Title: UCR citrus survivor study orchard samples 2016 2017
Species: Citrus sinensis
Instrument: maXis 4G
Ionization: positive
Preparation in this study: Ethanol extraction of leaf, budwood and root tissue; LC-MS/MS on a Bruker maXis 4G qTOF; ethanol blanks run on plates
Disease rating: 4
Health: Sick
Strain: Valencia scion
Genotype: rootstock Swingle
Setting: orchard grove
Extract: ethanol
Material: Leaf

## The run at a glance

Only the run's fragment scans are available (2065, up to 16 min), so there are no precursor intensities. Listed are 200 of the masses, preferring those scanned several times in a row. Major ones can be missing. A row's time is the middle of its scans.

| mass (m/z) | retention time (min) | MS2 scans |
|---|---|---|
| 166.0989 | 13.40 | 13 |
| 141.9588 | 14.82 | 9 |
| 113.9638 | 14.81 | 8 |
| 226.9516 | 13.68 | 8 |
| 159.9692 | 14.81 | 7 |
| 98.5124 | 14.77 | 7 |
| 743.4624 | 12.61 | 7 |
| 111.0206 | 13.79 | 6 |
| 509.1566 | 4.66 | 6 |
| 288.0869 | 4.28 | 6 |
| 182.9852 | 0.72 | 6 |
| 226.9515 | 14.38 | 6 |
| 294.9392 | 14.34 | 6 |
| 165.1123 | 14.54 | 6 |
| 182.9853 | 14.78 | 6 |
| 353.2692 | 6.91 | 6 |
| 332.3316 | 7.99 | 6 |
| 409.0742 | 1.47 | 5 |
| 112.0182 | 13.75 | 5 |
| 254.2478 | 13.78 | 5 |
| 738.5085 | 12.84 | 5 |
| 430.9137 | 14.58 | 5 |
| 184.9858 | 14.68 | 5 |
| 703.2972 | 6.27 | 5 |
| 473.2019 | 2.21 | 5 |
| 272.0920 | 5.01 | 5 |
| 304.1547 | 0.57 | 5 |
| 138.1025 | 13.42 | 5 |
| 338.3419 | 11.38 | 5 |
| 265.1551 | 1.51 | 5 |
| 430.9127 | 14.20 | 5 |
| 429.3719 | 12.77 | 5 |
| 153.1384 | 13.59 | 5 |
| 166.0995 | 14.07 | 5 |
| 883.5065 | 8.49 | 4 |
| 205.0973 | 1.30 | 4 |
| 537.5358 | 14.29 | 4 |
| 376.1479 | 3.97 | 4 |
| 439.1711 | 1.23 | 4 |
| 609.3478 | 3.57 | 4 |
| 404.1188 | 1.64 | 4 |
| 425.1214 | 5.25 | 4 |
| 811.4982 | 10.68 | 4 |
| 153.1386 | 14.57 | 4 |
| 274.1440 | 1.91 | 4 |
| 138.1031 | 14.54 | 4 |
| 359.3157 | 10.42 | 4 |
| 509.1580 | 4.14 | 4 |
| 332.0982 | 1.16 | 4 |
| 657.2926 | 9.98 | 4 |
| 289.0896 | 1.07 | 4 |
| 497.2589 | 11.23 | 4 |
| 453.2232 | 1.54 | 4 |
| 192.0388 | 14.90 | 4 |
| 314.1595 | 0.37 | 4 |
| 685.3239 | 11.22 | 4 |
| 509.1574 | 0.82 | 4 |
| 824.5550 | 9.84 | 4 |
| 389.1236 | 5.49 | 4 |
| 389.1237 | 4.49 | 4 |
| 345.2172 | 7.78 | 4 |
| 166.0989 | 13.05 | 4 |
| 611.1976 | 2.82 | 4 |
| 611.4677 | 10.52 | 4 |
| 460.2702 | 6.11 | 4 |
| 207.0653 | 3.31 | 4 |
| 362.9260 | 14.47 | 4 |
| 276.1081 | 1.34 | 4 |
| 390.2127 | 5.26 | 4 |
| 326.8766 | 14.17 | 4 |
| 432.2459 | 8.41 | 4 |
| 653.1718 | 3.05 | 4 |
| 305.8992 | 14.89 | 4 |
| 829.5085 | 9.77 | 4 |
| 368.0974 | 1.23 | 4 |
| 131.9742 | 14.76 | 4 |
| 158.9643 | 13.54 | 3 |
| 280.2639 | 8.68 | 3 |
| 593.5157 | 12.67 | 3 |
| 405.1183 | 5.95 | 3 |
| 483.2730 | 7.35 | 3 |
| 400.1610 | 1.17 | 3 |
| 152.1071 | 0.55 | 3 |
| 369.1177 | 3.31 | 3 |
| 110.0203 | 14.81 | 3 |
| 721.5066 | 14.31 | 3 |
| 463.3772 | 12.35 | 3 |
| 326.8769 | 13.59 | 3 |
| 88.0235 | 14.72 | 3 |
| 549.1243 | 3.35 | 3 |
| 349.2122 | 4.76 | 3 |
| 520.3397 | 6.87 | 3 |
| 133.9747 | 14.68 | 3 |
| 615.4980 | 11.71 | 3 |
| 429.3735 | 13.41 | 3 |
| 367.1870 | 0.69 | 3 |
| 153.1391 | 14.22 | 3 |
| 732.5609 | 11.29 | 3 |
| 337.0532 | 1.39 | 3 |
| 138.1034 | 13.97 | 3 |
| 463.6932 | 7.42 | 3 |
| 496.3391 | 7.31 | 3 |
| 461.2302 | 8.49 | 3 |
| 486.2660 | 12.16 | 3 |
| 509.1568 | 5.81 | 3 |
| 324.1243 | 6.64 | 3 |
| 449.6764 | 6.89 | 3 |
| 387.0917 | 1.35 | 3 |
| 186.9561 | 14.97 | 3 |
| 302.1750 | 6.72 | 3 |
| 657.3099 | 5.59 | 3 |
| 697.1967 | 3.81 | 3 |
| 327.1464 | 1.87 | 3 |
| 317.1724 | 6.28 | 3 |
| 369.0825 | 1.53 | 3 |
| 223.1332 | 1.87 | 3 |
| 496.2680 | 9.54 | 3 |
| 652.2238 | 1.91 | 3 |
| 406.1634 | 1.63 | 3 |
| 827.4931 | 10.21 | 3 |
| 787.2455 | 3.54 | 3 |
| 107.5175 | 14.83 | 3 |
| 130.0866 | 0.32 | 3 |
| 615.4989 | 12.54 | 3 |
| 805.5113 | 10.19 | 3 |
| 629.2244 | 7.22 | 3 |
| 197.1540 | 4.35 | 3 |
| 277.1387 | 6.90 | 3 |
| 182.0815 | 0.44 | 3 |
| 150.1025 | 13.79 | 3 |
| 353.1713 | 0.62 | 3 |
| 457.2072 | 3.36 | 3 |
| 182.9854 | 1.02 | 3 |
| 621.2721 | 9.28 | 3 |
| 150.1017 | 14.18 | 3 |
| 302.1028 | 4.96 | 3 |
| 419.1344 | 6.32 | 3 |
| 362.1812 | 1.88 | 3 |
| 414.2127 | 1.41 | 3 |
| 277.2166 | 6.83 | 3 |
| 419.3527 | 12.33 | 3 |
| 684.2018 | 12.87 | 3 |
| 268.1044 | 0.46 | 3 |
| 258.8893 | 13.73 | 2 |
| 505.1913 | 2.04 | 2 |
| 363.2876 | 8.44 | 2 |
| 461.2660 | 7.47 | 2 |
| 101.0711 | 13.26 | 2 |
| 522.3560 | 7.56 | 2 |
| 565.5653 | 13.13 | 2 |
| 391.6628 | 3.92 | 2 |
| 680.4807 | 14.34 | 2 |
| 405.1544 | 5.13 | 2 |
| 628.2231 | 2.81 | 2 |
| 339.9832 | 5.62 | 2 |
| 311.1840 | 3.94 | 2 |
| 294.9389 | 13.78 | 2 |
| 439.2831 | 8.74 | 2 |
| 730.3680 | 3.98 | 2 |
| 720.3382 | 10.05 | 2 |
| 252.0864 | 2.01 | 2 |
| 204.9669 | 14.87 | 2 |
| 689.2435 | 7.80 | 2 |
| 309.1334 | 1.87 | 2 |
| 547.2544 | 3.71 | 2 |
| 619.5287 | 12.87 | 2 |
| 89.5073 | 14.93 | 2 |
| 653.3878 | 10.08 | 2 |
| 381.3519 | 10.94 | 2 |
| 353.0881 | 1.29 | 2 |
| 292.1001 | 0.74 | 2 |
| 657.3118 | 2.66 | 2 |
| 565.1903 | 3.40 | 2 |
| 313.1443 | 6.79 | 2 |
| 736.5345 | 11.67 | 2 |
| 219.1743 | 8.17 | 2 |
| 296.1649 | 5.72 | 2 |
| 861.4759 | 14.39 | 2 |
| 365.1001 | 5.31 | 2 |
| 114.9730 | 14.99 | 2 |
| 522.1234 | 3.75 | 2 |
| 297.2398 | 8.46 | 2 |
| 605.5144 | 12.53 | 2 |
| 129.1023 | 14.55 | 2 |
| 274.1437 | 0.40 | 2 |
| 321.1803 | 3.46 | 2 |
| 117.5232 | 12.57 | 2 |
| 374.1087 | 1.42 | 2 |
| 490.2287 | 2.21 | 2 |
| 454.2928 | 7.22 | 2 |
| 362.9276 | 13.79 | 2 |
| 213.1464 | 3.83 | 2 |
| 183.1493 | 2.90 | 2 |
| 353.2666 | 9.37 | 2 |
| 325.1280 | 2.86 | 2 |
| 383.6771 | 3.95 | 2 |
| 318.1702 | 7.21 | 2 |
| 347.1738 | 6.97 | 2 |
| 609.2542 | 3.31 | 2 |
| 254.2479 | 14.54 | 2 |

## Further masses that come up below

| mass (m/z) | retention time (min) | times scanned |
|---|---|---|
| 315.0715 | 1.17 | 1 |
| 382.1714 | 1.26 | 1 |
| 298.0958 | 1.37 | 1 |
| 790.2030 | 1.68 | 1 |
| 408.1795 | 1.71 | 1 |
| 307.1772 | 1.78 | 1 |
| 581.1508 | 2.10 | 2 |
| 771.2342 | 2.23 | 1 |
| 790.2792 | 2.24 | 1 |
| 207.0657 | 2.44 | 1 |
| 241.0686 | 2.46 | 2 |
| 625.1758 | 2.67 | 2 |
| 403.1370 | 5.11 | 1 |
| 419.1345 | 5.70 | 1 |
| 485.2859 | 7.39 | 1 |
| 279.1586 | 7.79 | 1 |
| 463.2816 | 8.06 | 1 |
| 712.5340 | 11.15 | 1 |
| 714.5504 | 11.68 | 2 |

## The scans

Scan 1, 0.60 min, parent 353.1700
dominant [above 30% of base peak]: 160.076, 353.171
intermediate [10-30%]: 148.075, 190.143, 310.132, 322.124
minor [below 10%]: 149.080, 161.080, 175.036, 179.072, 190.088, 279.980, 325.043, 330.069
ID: [M+H]+ of C17H24N2O6; a weak lead is CNCCc1c[nH]c2ccc(OC3OC(CO)C(O)C(O)C3O)cc12 or something close to it.
Peaks:
  353.171: precursor
  190.143: C9H20NO3+
  175.036: C5H7N2O5+
  160.076: C10H10NO+
  148.075: C9H10NO+

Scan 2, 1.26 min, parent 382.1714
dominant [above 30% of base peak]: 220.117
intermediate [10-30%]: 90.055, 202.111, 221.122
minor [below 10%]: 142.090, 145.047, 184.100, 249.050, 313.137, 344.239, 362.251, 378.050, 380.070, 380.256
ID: [M+H]+ of C16H23N5O6; a weak lead is Zeatin-o-glucoside, CC(=CCNc1ncnc2nc[nH]c12)COC1OC(CO)C(O)C(O)C1O or something close to it. This scan alone may not settle the call.
Peaks:
  90.055: C3H8NO2+

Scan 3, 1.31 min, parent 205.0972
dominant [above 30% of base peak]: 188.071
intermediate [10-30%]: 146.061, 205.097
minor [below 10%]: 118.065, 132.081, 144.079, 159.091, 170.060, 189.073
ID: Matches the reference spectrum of Tryptophan. Formula C11H12N2O2, ion [M+H]+, structure NC(Cc1c[nH]c2ccccc12)C(=O)O. The isomer O=C(O)CNCc1c[nH]c2ccccc12 fits about as well. Class: Organoheterocyclic compounds > Indoles and derivatives.
Peaks:
  205.097: precursor
  188.071: C11H10NO2+ (NH3 lost)
  170.060: C11H8NO+ (H2O + NH3 lost)
  159.091: C10H11N2+ (CH2O2 lost)
  146.061: C9H8NO+ (C2H5NO lost)
  144.079: C10H10N+ (CH3NO2 lost)
  132.081: C9H10N+ (C2H3NO2 lost)
  118.065: C8H8N+ (C3H5NO2 lost)

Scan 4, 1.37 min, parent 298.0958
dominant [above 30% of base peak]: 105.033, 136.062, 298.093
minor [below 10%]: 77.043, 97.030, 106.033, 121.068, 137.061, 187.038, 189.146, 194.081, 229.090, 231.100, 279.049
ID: Likely 5'-methylthioadenosine, CSCC1OC(n2cnc3c(N)ncnc32)C(O)C1O (C11H15N5O3S, [M+H]+).
Peaks:
  298.093: precursor
  136.062: C5H6N5+ protonated adenine
  106.033: C3H8NOS+
  105.033: C7H5O+
Possible structures for C11H15N5O3S [M+H]+ (probability):
  75% 5'-methylthioadenosine, CSCC1OC(n2cnc3c(N)ncnc32)C(O)C1O
  25% none of these

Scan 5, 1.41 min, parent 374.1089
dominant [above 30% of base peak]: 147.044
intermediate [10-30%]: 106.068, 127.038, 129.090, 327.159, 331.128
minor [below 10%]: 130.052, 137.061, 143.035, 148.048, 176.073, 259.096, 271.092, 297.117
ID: [M+NH4]+ of C15H16O10; probably Coumaroyl + C6H9O8, O=C(C=Cc1ccc(O)cc1)OC(C(=O)O)C(O)C(O)C(O)C(=O)O or a near isomer. This scan alone may not settle the call.
Peaks:
  147.044: C9H7O2+
  129.090: C7H13O2+
  127.038: C6H7O3+
Possible structures for C15H16O10 [M+NH4]+ (probability):
  41% Coumaroyl + C6H9O8, O=C(C=Cc1ccc(O)cc1)OC(C(=O)O)C(O)C(O)C(O)C(=O)O
  3% O=C(C=Cc1ccc(OC(=O)C(O)CO)cc1)OOC(=O)C(O)CO
  56% none of these

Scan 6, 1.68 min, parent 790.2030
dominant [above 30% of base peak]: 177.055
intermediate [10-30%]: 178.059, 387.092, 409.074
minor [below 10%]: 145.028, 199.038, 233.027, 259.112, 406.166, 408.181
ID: [2M+NH4]+ of C16H18O11; probably O-Feruloylgalactaric acid, COc1cc(C=CC(=O)OC(C(=O)O)C(O)C(O)C(O)C(=O)O)ccc1O or a near isomer. This ion alone may not settle the call.
Peaks:
  409.074: C18H17O11+
  387.092: C16H19O11+
  177.055: C10H9O3+
  145.028: C9H5O2+

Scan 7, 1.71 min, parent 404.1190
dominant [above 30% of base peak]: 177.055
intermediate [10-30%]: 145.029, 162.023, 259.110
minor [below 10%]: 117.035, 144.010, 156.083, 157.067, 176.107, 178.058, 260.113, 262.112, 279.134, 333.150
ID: Elutes with scan 6, and together they fit one molecule, C16H18O11, as [2M+NH4]+ there and [M+NH4]+ here. [M+NH4]+ of C16H18O11; probably O-Feruloylgalactaric acid, COc1cc(C=CC(=O)OC(C(=O)O)C(O)C(O)C(O)C(=O)O)ccc1O or a near isomer. This ion alone may not settle the call.
Peaks:
  177.055: C10H9O3+
  145.029: C9H5O2+

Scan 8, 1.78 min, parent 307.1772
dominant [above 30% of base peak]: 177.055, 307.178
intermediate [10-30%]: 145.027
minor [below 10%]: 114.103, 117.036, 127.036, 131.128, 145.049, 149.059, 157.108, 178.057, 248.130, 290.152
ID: Likely Feruloyl agmatine, COc1cc(C=CC(=O)NCCCCNC(=N)N)ccc1O (C15H22N4O3, [M+H]+). Class: Cinnamic acids and derivatives.
Peaks:
  307.178: precursor
  177.055: C10H9O3+ feruloyl acylium
  149.059: C9H9O2+ (piece *C=Cc1ccc(O)c(OC)c1)
  145.027: C9H5O2+
Possible structures for C15H22N4O3 [M+H]+ (probability):
  84% Feruloyl agmatine, COc1cc(C=CC(=O)NCCCCNC(=N)N)ccc1O
  16% none of these

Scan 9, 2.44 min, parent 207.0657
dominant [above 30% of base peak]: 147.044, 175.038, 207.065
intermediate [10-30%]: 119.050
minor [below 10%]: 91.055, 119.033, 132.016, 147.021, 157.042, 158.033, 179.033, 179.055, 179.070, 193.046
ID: [M+H-H2O]+ of C11H12O5; best candidate, uncertain: Sinapic acid, COc1cc(C=CC(=O)O)cc(OC)c1O. This scan alone may not settle the call.
Peaks:
  207.065: precursor
  179.070: C10H11O3+ (CO lost)
  179.033: C9H7O4+ (C2H4 lost)
  175.038: C10H7O3+ (CH4O lost)
  147.044: C9H7O2+ (C2H4O2 lost)
  119.033: C4H7O4+ (C7H4 lost)
  91.055: C7H7+
Possible structures for C11H12O5 [M+H-H2O]+ (probability):
  59% Sinapic acid, COc1cc(C=CC(=O)O)cc(OC)c1O
  41% none of these

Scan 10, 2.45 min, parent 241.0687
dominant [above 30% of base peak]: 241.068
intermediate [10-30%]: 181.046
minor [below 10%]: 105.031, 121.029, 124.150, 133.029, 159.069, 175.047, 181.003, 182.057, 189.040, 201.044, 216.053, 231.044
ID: [M+Na]+ of C9H14O6; a weak lead is triacetin, CC(=O)OCC(COC(C)=O)OC(C)=O or something close to it.
Peaks:
  241.068: precursor
  189.040: C7H9O6+ (C2H5Na lost)
  181.046: C7H10NaO4+ (C2H4O2 lost)
  133.029: C8H5O2+
  121.029: C7H5O2+
  105.031: C5H6NaO+
Possible structures for C9H14O6 [M+Na]+ (probability):
  43% triacetin, CC(=O)OCC(COC(C)=O)OC(C)=O
  12% dimethyl 3-acetyloxypentanedioate, COC(=O)CC(CC(=O)OC)OC(C)=O
  45% none of these

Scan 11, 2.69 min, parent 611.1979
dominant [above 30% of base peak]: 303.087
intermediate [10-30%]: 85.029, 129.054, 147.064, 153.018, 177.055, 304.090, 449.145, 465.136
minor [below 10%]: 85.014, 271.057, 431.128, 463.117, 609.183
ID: Formula C28H34O15, ion [M+H]+. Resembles Hesperidin (COc1ccc(C2CC(=O)c3c(O)cc(OC4OC(COC5OC(C)C(O)C(O)C5O)C(O)C(O)C4O)cc3O2)cc1O) but not peak for peak; possibly an isomer. Could also be Neohesperidin (COc1ccc(C2CC(=O)c3c(O)cc(OC4OC(CO)C(O)C(O)C4OC4OC(C)C(O)C(O)C4O)cc3O2)cc1O). (Phenylpropanoids and polyketides > Flavonoids).
Peaks:
  465.136: C22H25O11+
  449.145: C22H25O10+
  303.087: C16H15O6+
  177.055: C10H9O3+
  153.018: C7H5O4+
  129.054: C6H9O3+
  85.029: C4H5O2+

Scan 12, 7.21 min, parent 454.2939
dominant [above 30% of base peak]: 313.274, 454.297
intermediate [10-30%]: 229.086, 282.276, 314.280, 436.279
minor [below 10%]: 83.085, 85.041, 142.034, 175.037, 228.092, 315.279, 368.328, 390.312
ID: lysophosphatidylethanolamine; LPE 16:0; C21H44NO7P; [M+H]+.
Peaks:
  454.297: precursor
  436.279: C21H43NO6P+ (H2O lost)
  313.274: C19H37O3+
  175.037: C3H12O6P+
  83.085: C6H11+

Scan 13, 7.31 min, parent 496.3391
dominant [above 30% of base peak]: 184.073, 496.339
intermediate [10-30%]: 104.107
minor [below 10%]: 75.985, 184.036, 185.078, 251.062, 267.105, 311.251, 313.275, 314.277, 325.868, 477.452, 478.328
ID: Lipid: LPC 16:0 (C24H50NO7P, [M+H]+). The spectrum gives chain length, not branching or attachment site.
Peaks:
  496.339: precursor
  478.328: C24H49NO6P+ (H2O lost)
  313.275: C19H37O3+
  184.073: C5H15NO4P+
  184.036: C4H11NO5P+
  104.107: C5H14NO+

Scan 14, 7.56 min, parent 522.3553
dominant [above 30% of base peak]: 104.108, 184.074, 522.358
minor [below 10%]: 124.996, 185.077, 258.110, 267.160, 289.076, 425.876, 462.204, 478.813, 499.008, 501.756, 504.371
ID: Lipid: LPC 18:1 (C26H52NO7P, [M+H]+). The chain is known only by its carbons and double bonds.
Peaks:
  522.358: precursor
  267.160: C15H23O4+
  104.108: C5H14NO+

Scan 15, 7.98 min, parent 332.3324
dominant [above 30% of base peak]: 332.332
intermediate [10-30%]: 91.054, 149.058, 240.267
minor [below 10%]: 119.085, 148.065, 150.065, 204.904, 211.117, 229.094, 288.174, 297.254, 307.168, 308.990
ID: Benzyl-dimethyl-tetradecylammonium, CCCCCCCCCCCCCC[N+](C)(C)Cc1ccccc1 or a close isomer (C23H42N, [M]+).

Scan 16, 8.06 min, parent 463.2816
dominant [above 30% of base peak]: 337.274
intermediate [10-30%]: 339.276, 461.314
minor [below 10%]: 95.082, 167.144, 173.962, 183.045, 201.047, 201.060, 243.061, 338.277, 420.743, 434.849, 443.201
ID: [M+H]+ of C23H43O7P; probably CCCCCC=CCC=CCCCCCCCC(=O)OCC(O)COP(=O)(O)OCC or a near isomer. Class: Glycerophospholipids.
Peaks:
  337.274: C21H37O3+
  243.061: C7H16O7P+
  183.045: C12H7O2+
  167.144: C11H19O+

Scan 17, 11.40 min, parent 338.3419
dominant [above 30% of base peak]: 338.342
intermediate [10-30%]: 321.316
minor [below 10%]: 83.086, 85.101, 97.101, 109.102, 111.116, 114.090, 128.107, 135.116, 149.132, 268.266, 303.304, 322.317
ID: Lipid FA 22:1 amide (C22H43NO, [M+H]+), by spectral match. Double-bond position and branching are not determined. Belongs to fatty acid amide.
Peaks:
  338.342: precursor
  321.316: C22H41O+ (NH3 lost)
  303.304: C22H39+ (H2O + NH3 lost)
  268.266: C17H34NO+ (C5H10 lost)
  149.132: C11H17+
  135.116: C10H15+
  128.107: C7H14NO+
  114.090: C6H12NO+
  111.116: C8H15+
  109.102: C8H13+
  97.101: C7H13+
  85.101: C6H13+
  83.086: C6H11+

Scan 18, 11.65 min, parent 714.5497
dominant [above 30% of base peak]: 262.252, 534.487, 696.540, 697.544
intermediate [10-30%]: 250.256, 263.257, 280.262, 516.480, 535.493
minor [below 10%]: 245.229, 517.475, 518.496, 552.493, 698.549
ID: A weak lead: HexCer 34:2;O3, C40H75NO9, [M+H]+.
Peaks:
  696.540: C40H74NO8+ (H2O lost)
  534.487: C34H64NO3+
  518.496: C34H64NO2+
  517.475: C38H61+
  516.480: C34H62NO2+
  280.262: C18H34NO+
  262.252: C18H32N+

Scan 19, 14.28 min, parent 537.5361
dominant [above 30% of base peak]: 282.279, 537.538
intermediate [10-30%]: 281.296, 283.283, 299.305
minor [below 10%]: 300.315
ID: [M+H]+ of C34H68N2O2; a weak lead is N-[2-(hexadecanoylamino)ethyl]hexadecanamide, CCCCCCCCCCCCCCCC(=O)NCCNC(=O)CCCCCCCCCCCCCCC or something close to it. Class: Fatty Acyls.
Peaks:
  537.538: precursor
  299.305: C18H39N2O+
  282.279: C18H36NO+
  281.296: C18H37N2+

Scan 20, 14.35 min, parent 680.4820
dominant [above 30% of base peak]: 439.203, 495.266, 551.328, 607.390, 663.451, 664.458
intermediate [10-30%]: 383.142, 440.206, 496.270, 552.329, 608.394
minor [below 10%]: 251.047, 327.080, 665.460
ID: Likely Tris(2,4-di-tert-butylphenyl)phosphate, CC(C)(C)c1ccc(OP(=O)(Oc2ccc(C(C)(C)C)cc2C(C)(C)C)Oc2ccc(C(C)(C)C)cc2C(C)(C)C)c(C(C)(C)C)c1 (C42H63O4P, [M+NH4]+). Class: Organic phosphoric acids and derivatives.
Peaks:
  663.451: C42H64O4P+ (NH3 lost)
  607.390: C38H56O4P+ (C4H11N lost)
  551.328: C34H48O4P+
  495.266: C30H40O4P+
  439.203: C26H32O4P+
  383.142: C22H24O4P+
Possible structures for C42H63O4P [M+NH4]+ (probability):
  84% Tris(2,4-di-tert-butylphenyl)phosphate, CC(C)(C)c1ccc(OP(=O)(Oc2ccc(C(C)(C)C)cc2C(C)(C)C)Oc2ccc(C(C)(C)C)cc2C(C)(C)C)c(C(C)(C)C)c1
  16% none of these

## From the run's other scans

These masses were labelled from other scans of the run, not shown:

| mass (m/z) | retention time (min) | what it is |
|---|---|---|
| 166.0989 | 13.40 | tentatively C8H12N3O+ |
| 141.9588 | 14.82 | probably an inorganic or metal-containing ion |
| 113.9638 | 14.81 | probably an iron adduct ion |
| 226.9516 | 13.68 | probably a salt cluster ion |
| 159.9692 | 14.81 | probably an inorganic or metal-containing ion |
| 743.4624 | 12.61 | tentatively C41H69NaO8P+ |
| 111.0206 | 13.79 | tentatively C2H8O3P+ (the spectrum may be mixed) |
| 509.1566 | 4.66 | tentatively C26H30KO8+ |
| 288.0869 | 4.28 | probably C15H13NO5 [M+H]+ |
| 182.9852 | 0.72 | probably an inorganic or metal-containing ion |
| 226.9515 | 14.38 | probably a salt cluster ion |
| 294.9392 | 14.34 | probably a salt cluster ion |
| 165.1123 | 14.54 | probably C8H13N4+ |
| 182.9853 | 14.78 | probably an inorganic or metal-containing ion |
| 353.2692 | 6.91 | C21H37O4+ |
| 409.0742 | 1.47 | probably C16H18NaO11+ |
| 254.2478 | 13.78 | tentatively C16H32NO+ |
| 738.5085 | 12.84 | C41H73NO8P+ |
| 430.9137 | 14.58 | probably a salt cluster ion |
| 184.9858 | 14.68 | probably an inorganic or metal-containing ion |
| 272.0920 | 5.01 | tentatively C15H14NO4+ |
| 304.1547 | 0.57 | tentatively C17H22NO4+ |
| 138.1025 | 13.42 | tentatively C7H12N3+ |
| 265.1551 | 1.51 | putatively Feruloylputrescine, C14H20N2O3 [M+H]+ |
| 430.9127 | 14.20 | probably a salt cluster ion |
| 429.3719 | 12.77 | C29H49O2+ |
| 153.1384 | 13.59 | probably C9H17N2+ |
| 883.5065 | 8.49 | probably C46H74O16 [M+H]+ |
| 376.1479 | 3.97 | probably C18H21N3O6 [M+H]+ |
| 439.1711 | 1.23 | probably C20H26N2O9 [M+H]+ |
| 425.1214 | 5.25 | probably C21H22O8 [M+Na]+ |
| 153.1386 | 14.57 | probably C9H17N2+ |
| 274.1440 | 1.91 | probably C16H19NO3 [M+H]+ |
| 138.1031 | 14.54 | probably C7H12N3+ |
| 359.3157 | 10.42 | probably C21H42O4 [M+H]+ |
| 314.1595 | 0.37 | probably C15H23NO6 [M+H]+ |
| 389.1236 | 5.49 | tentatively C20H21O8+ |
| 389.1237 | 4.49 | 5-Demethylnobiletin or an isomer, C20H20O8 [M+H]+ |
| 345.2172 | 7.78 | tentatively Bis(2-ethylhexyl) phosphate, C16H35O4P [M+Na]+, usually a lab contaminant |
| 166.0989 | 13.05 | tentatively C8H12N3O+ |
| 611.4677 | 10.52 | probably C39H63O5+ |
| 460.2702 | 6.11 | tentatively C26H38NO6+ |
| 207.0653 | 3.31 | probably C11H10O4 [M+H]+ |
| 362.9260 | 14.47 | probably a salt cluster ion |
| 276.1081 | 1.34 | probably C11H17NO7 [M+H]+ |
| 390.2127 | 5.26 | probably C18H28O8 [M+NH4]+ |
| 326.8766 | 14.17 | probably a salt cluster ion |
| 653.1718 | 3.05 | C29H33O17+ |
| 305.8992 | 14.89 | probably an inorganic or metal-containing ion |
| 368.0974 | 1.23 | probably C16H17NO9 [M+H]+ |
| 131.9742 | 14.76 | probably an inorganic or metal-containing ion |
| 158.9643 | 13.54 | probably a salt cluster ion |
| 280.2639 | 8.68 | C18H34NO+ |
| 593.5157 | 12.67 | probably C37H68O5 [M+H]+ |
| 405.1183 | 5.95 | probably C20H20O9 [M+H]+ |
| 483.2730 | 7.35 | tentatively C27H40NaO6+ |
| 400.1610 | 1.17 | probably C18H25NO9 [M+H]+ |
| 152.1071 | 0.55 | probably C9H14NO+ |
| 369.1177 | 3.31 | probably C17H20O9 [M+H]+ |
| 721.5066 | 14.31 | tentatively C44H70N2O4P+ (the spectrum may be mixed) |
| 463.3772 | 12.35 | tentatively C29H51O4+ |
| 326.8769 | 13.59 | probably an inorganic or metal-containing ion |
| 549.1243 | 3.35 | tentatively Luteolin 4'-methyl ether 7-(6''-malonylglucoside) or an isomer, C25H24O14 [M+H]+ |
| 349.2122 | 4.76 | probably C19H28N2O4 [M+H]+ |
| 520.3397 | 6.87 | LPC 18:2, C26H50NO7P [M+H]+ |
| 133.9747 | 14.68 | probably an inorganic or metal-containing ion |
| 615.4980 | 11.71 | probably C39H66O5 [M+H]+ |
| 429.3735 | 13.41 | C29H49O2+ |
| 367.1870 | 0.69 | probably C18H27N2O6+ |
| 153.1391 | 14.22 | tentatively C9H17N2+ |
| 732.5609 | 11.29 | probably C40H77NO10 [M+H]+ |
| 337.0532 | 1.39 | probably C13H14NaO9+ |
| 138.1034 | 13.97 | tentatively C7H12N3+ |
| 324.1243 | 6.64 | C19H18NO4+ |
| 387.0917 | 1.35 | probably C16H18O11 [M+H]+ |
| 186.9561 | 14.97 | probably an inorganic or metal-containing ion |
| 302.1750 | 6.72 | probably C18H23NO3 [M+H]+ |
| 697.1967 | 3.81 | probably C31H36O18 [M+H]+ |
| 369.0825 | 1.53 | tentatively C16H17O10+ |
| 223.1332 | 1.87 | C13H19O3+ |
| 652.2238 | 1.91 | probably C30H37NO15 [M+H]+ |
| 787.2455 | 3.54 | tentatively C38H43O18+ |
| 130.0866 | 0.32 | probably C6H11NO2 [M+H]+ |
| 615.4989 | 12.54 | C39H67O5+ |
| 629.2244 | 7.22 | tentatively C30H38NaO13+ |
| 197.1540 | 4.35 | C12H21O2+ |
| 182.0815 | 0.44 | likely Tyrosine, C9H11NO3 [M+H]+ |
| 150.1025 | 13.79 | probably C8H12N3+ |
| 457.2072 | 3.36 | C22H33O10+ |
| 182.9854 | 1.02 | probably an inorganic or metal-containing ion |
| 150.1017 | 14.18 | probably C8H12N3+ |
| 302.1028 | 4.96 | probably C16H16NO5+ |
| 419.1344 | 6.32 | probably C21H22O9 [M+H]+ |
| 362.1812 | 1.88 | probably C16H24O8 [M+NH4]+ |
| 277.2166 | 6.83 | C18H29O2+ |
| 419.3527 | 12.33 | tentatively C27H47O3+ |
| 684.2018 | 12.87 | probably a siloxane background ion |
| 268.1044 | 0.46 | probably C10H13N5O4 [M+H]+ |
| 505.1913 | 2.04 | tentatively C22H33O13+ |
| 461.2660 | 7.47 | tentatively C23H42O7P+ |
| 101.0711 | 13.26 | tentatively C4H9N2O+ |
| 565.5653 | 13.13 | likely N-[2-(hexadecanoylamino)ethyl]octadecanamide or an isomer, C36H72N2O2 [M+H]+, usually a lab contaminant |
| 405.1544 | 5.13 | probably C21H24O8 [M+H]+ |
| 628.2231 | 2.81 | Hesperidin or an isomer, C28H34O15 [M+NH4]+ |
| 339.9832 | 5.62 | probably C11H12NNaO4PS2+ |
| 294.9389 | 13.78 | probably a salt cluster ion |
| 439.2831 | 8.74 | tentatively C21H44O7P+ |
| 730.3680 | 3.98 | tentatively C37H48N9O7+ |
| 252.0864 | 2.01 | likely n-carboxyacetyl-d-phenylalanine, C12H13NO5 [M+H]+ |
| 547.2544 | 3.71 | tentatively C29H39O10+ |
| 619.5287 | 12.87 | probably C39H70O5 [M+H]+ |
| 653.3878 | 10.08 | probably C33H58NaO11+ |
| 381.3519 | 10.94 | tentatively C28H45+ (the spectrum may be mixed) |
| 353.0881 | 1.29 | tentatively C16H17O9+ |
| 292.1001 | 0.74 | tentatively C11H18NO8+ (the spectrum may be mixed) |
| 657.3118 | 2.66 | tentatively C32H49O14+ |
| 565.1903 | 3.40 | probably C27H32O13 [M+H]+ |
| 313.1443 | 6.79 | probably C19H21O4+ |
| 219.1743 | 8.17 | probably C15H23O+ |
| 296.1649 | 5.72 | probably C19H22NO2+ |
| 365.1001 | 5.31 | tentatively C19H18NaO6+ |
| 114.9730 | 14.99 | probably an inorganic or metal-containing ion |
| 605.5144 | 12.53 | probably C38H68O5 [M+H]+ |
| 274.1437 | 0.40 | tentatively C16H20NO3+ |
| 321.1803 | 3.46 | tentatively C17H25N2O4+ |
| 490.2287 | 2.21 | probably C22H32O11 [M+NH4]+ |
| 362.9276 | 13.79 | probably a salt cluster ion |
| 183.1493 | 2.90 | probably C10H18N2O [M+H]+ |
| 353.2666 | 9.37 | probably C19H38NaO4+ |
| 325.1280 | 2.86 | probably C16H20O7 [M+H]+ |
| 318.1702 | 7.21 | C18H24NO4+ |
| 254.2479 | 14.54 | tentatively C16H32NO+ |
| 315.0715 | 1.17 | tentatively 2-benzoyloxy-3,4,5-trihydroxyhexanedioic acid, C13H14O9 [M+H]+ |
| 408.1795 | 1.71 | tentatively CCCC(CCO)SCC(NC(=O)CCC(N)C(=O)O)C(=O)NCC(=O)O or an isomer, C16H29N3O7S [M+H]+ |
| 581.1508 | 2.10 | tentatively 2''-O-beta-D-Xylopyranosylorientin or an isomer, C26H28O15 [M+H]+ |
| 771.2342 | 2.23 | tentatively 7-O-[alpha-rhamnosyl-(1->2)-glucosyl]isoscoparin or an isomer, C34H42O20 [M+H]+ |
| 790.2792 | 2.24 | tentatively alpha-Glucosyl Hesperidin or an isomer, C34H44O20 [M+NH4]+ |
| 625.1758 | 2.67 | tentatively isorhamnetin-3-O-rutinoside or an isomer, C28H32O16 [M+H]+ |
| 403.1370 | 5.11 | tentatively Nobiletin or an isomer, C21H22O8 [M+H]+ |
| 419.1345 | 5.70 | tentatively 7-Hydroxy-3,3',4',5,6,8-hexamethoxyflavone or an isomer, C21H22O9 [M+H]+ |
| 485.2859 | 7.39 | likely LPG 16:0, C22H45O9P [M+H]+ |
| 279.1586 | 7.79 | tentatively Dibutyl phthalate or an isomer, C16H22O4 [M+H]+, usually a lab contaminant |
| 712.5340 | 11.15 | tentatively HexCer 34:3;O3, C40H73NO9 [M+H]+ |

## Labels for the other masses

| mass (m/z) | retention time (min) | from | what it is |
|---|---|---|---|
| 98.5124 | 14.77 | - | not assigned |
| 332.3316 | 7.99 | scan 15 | likely Benzyl-dimethyl-tetradecylammonium or an isomer, C23H42N [M]+, usually a lab contaminant |
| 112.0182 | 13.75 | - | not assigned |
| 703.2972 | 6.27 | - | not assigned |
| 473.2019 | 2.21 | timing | probably [M+H]+ of the molecule that gives 490.2287 (C22H32O11) |
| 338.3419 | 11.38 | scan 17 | putatively FA 22:1 amide, C22H43NO [M+H]+, usually a lab contaminant |
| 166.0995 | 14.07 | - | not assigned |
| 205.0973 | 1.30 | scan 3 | putatively Tryptophan or an isomer, C11H12N2O2 [M+H]+ |
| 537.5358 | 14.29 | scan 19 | tentatively N-[2-(hexadecanoylamino)ethyl]hexadecanamide or an isomer, C34H68N2O2 [M+H]+, usually a lab contaminant |
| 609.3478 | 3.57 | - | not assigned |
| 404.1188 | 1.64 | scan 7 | likely O-Feruloylgalactaric acid or an isomer, C16H18O11 [M+NH4]+ |
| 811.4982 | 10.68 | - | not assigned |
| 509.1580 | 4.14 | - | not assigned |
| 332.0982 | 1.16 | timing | probably [M+NH4]+ of the molecule that gives 315.0715 (C13H14O9) |
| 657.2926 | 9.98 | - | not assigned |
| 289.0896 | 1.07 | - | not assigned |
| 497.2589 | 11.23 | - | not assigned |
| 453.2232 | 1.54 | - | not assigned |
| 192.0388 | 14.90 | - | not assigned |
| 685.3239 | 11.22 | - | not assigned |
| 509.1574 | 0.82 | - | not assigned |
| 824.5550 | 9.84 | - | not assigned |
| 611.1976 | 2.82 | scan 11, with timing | probably [M+H]+ of the molecule that gives 628.2231 (Hesperidin or an isomer) |
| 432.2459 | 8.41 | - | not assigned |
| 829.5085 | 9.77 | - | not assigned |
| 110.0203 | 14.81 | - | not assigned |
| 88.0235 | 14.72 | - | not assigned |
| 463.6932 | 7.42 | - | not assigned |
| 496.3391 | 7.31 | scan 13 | LPC 16:0, C24H50NO7P [M+H]+ |
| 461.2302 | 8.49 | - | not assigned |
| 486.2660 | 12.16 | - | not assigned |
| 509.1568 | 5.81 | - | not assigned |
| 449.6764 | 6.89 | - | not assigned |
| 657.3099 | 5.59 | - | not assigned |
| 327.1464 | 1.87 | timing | probably [M+H-H2O]+ of the molecule that gives 362.1812 (C16H24O8) |
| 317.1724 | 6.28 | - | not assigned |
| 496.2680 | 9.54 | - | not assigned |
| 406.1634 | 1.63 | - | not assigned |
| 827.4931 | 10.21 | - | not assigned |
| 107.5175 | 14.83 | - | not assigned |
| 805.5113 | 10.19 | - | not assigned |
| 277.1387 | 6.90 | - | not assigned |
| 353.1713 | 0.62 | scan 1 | tentatively CNCCc1c[nH]c2ccc(OC3OC(CO)C(O)C(O)C3O)cc12 or an isomer, C17H24N2O6 [M+H]+ |
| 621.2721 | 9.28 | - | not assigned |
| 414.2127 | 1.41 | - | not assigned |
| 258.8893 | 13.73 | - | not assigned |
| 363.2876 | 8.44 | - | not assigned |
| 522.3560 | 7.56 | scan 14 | LPC 18:1, C26H52NO7P [M+H]+ |
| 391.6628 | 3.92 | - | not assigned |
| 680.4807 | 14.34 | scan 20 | likely Tris(2,4-di-tert-butylphenyl)phosphate, C42H63O4P [M+NH4]+, usually a lab contaminant |
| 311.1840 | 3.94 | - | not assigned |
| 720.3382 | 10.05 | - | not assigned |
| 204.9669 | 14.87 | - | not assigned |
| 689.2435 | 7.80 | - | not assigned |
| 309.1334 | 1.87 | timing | probably [M+H-2H2O]+ of the molecule that gives 362.1812 (C16H24O8) |
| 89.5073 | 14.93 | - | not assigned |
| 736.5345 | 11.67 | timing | probably [M+Na]+ of the molecule that gives 714.5504 (tentatively HexCer 34:2;O3) |
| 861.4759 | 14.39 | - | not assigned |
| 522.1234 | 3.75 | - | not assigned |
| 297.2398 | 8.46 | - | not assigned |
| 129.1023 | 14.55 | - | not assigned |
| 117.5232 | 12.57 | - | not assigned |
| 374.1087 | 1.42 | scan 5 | likely Coumaroyl + C6H9O8 or an isomer, C15H16O10 [M+NH4]+ |
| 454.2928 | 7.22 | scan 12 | LPE 16:0, C21H44NO7P [M+H]+ |
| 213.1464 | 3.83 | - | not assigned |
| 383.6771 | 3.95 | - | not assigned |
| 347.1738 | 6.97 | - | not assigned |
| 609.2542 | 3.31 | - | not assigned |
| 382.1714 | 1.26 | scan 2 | tentatively Zeatin-o-glucoside or an isomer, C16H23N5O6 [M+H]+ |
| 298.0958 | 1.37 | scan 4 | likely 5'-methylthioadenosine, C11H15N5O3S [M+H]+ |
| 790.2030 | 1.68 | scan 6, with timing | probably [2M+NH4]+ of the molecule that gives 404.1188 (likely O-Feruloylgalactaric acid or an isomer) |
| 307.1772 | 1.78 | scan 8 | likely Feruloyl agmatine, C15H22N4O3 [M+H]+ |
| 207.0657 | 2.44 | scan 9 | tentatively Sinapic acid, C11H12O5 [M+H-H2O]+ |
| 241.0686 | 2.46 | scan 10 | tentatively triacetin or an isomer, C9H14O6 [M+Na]+ |
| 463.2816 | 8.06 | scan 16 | likely CCCCCC=CCC=CCCCCCCCC(=O)OCC(O)COP(=O)(O)OCC or an isomer, C23H43O7P [M+H]+ |
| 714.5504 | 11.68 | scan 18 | tentatively HexCer 34:2;O3, C40H75NO9 [M+H]+ |

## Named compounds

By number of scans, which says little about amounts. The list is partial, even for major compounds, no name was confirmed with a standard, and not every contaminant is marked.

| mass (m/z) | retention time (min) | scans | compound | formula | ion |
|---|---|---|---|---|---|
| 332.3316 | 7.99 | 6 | likely Benzyl-dimethyl-tetradecylammonium or an isomer, usually a lab contaminant | C23H42N | [M]+ |
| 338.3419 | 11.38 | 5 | putatively FA 22:1 amide, usually a lab contaminant | C22H43NO | [M+H]+ |
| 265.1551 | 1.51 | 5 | putatively Feruloylputrescine | C14H20N2O3 | [M+H]+ |
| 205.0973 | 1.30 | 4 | putatively Tryptophan or an isomer | C11H12N2O2 | [M+H]+ |
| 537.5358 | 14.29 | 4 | tentatively N-[2-(hexadecanoylamino)ethyl]hexadecanamide or an isomer, usually a lab contaminant | C34H68N2O2 | [M+H]+ |
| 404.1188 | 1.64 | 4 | likely O-Feruloylgalactaric acid or an isomer | C16H18O11 | [M+NH4]+ |
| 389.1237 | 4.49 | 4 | 5-Demethylnobiletin or an isomer | C20H20O8 | [M+H]+ |
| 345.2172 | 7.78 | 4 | tentatively Bis(2-ethylhexyl) phosphate, usually a lab contaminant | C16H35O4P | [M+Na]+ |
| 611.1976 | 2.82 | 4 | Hesperidin or an isomer | C28H34O15 | probably [M+H]+ |
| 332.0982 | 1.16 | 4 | tentatively 2-benzoyloxy-3,4,5-trihydroxyhexanedioic acid | C13H14O9 | probably [M+NH4]+ |
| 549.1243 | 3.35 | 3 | tentatively Luteolin 4'-methyl ether 7-(6''-malonylglucoside) or an isomer | C25H24O14 | [M+H]+ |
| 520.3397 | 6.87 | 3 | LPC 18:2 | C26H50NO7P | [M+H]+ |
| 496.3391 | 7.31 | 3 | LPC 16:0 | C24H50NO7P | [M+H]+ |
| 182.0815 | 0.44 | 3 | likely Tyrosine | C9H11NO3 | [M+H]+ |
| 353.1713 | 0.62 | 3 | tentatively CNCCc1c[nH]c2ccc(OC3OC(CO)C(O)C(O)C3O)cc12 or an isomer | C17H24N2O6 | [M+H]+ |
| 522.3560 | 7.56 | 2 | LPC 18:1 | C26H52NO7P | [M+H]+ |
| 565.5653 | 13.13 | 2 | likely N-[2-(hexadecanoylamino)ethyl]octadecanamide or an isomer, usually a lab contaminant | C36H72N2O2 | [M+H]+ |
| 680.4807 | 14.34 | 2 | likely Tris(2,4-di-tert-butylphenyl)phosphate, usually a lab contaminant | C42H63O4P | [M+NH4]+ |
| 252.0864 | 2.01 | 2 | likely n-carboxyacetyl-d-phenylalanine | C12H13NO5 | [M+H]+ |
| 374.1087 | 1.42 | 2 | likely Coumaroyl + C6H9O8 or an isomer | C15H16O10 | [M+NH4]+ |
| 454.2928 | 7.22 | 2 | LPE 16:0 | C21H44NO7P | [M+H]+ |
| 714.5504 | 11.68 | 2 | tentatively HexCer 34:2;O3 | C40H75NO9 | [M+H]+ |
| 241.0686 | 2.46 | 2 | tentatively triacetin or an isomer | C9H14O6 | [M+Na]+ |
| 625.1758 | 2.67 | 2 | tentatively isorhamnetin-3-O-rutinoside or an isomer | C28H32O16 | [M+H]+ |
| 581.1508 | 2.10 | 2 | tentatively 2''-O-beta-D-Xylopyranosylorientin or an isomer | C26H28O15 | [M+H]+ |
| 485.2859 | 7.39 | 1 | likely LPG 16:0 | C22H45O9P | [M+H]+ |
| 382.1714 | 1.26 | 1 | tentatively Zeatin-o-glucoside or an isomer | C16H23N5O6 | [M+H]+ |
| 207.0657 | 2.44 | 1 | tentatively Sinapic acid | C11H12O5 | [M+H-H2O]+ |
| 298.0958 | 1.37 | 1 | likely 5'-methylthioadenosine | C11H15N5O3S | [M+H]+ |
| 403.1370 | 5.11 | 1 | tentatively Nobiletin or an isomer | C21H22O8 | [M+H]+ |
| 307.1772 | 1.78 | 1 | likely Feruloyl agmatine | C15H22N4O3 | [M+H]+ |
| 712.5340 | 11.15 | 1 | tentatively HexCer 34:3;O3 | C40H73NO9 | [M+H]+ |
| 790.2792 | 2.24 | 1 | tentatively alpha-Glucosyl Hesperidin or an isomer | C34H44O20 | [M+NH4]+ |
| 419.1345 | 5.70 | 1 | tentatively 7-Hydroxy-3,3',4',5,6,8-hexamethoxyflavone or an isomer | C21H22O9 | [M+H]+ |
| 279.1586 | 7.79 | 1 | tentatively Dibutyl phthalate or an isomer, usually a lab contaminant | C16H22O4 | [M+H]+ |
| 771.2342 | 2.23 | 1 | tentatively 7-O-[alpha-rhamnosyl-(1->2)-glucosyl]isoscoparin or an isomer | C34H42O20 | [M+H]+ |
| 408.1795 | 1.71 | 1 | tentatively CCCC(CCO)SCC(NC(=O)CCC(N)C(=O)O)C(=O)NCC(=O)O or an isomer | C16H29N3O7S | [M+H]+ |
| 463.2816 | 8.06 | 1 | likely CCCCCC=CCC=CCCCCCCCC(=O)OCC(O)COP(=O)(O)OCC or an isomer | C23H43O7P | [M+H]+ |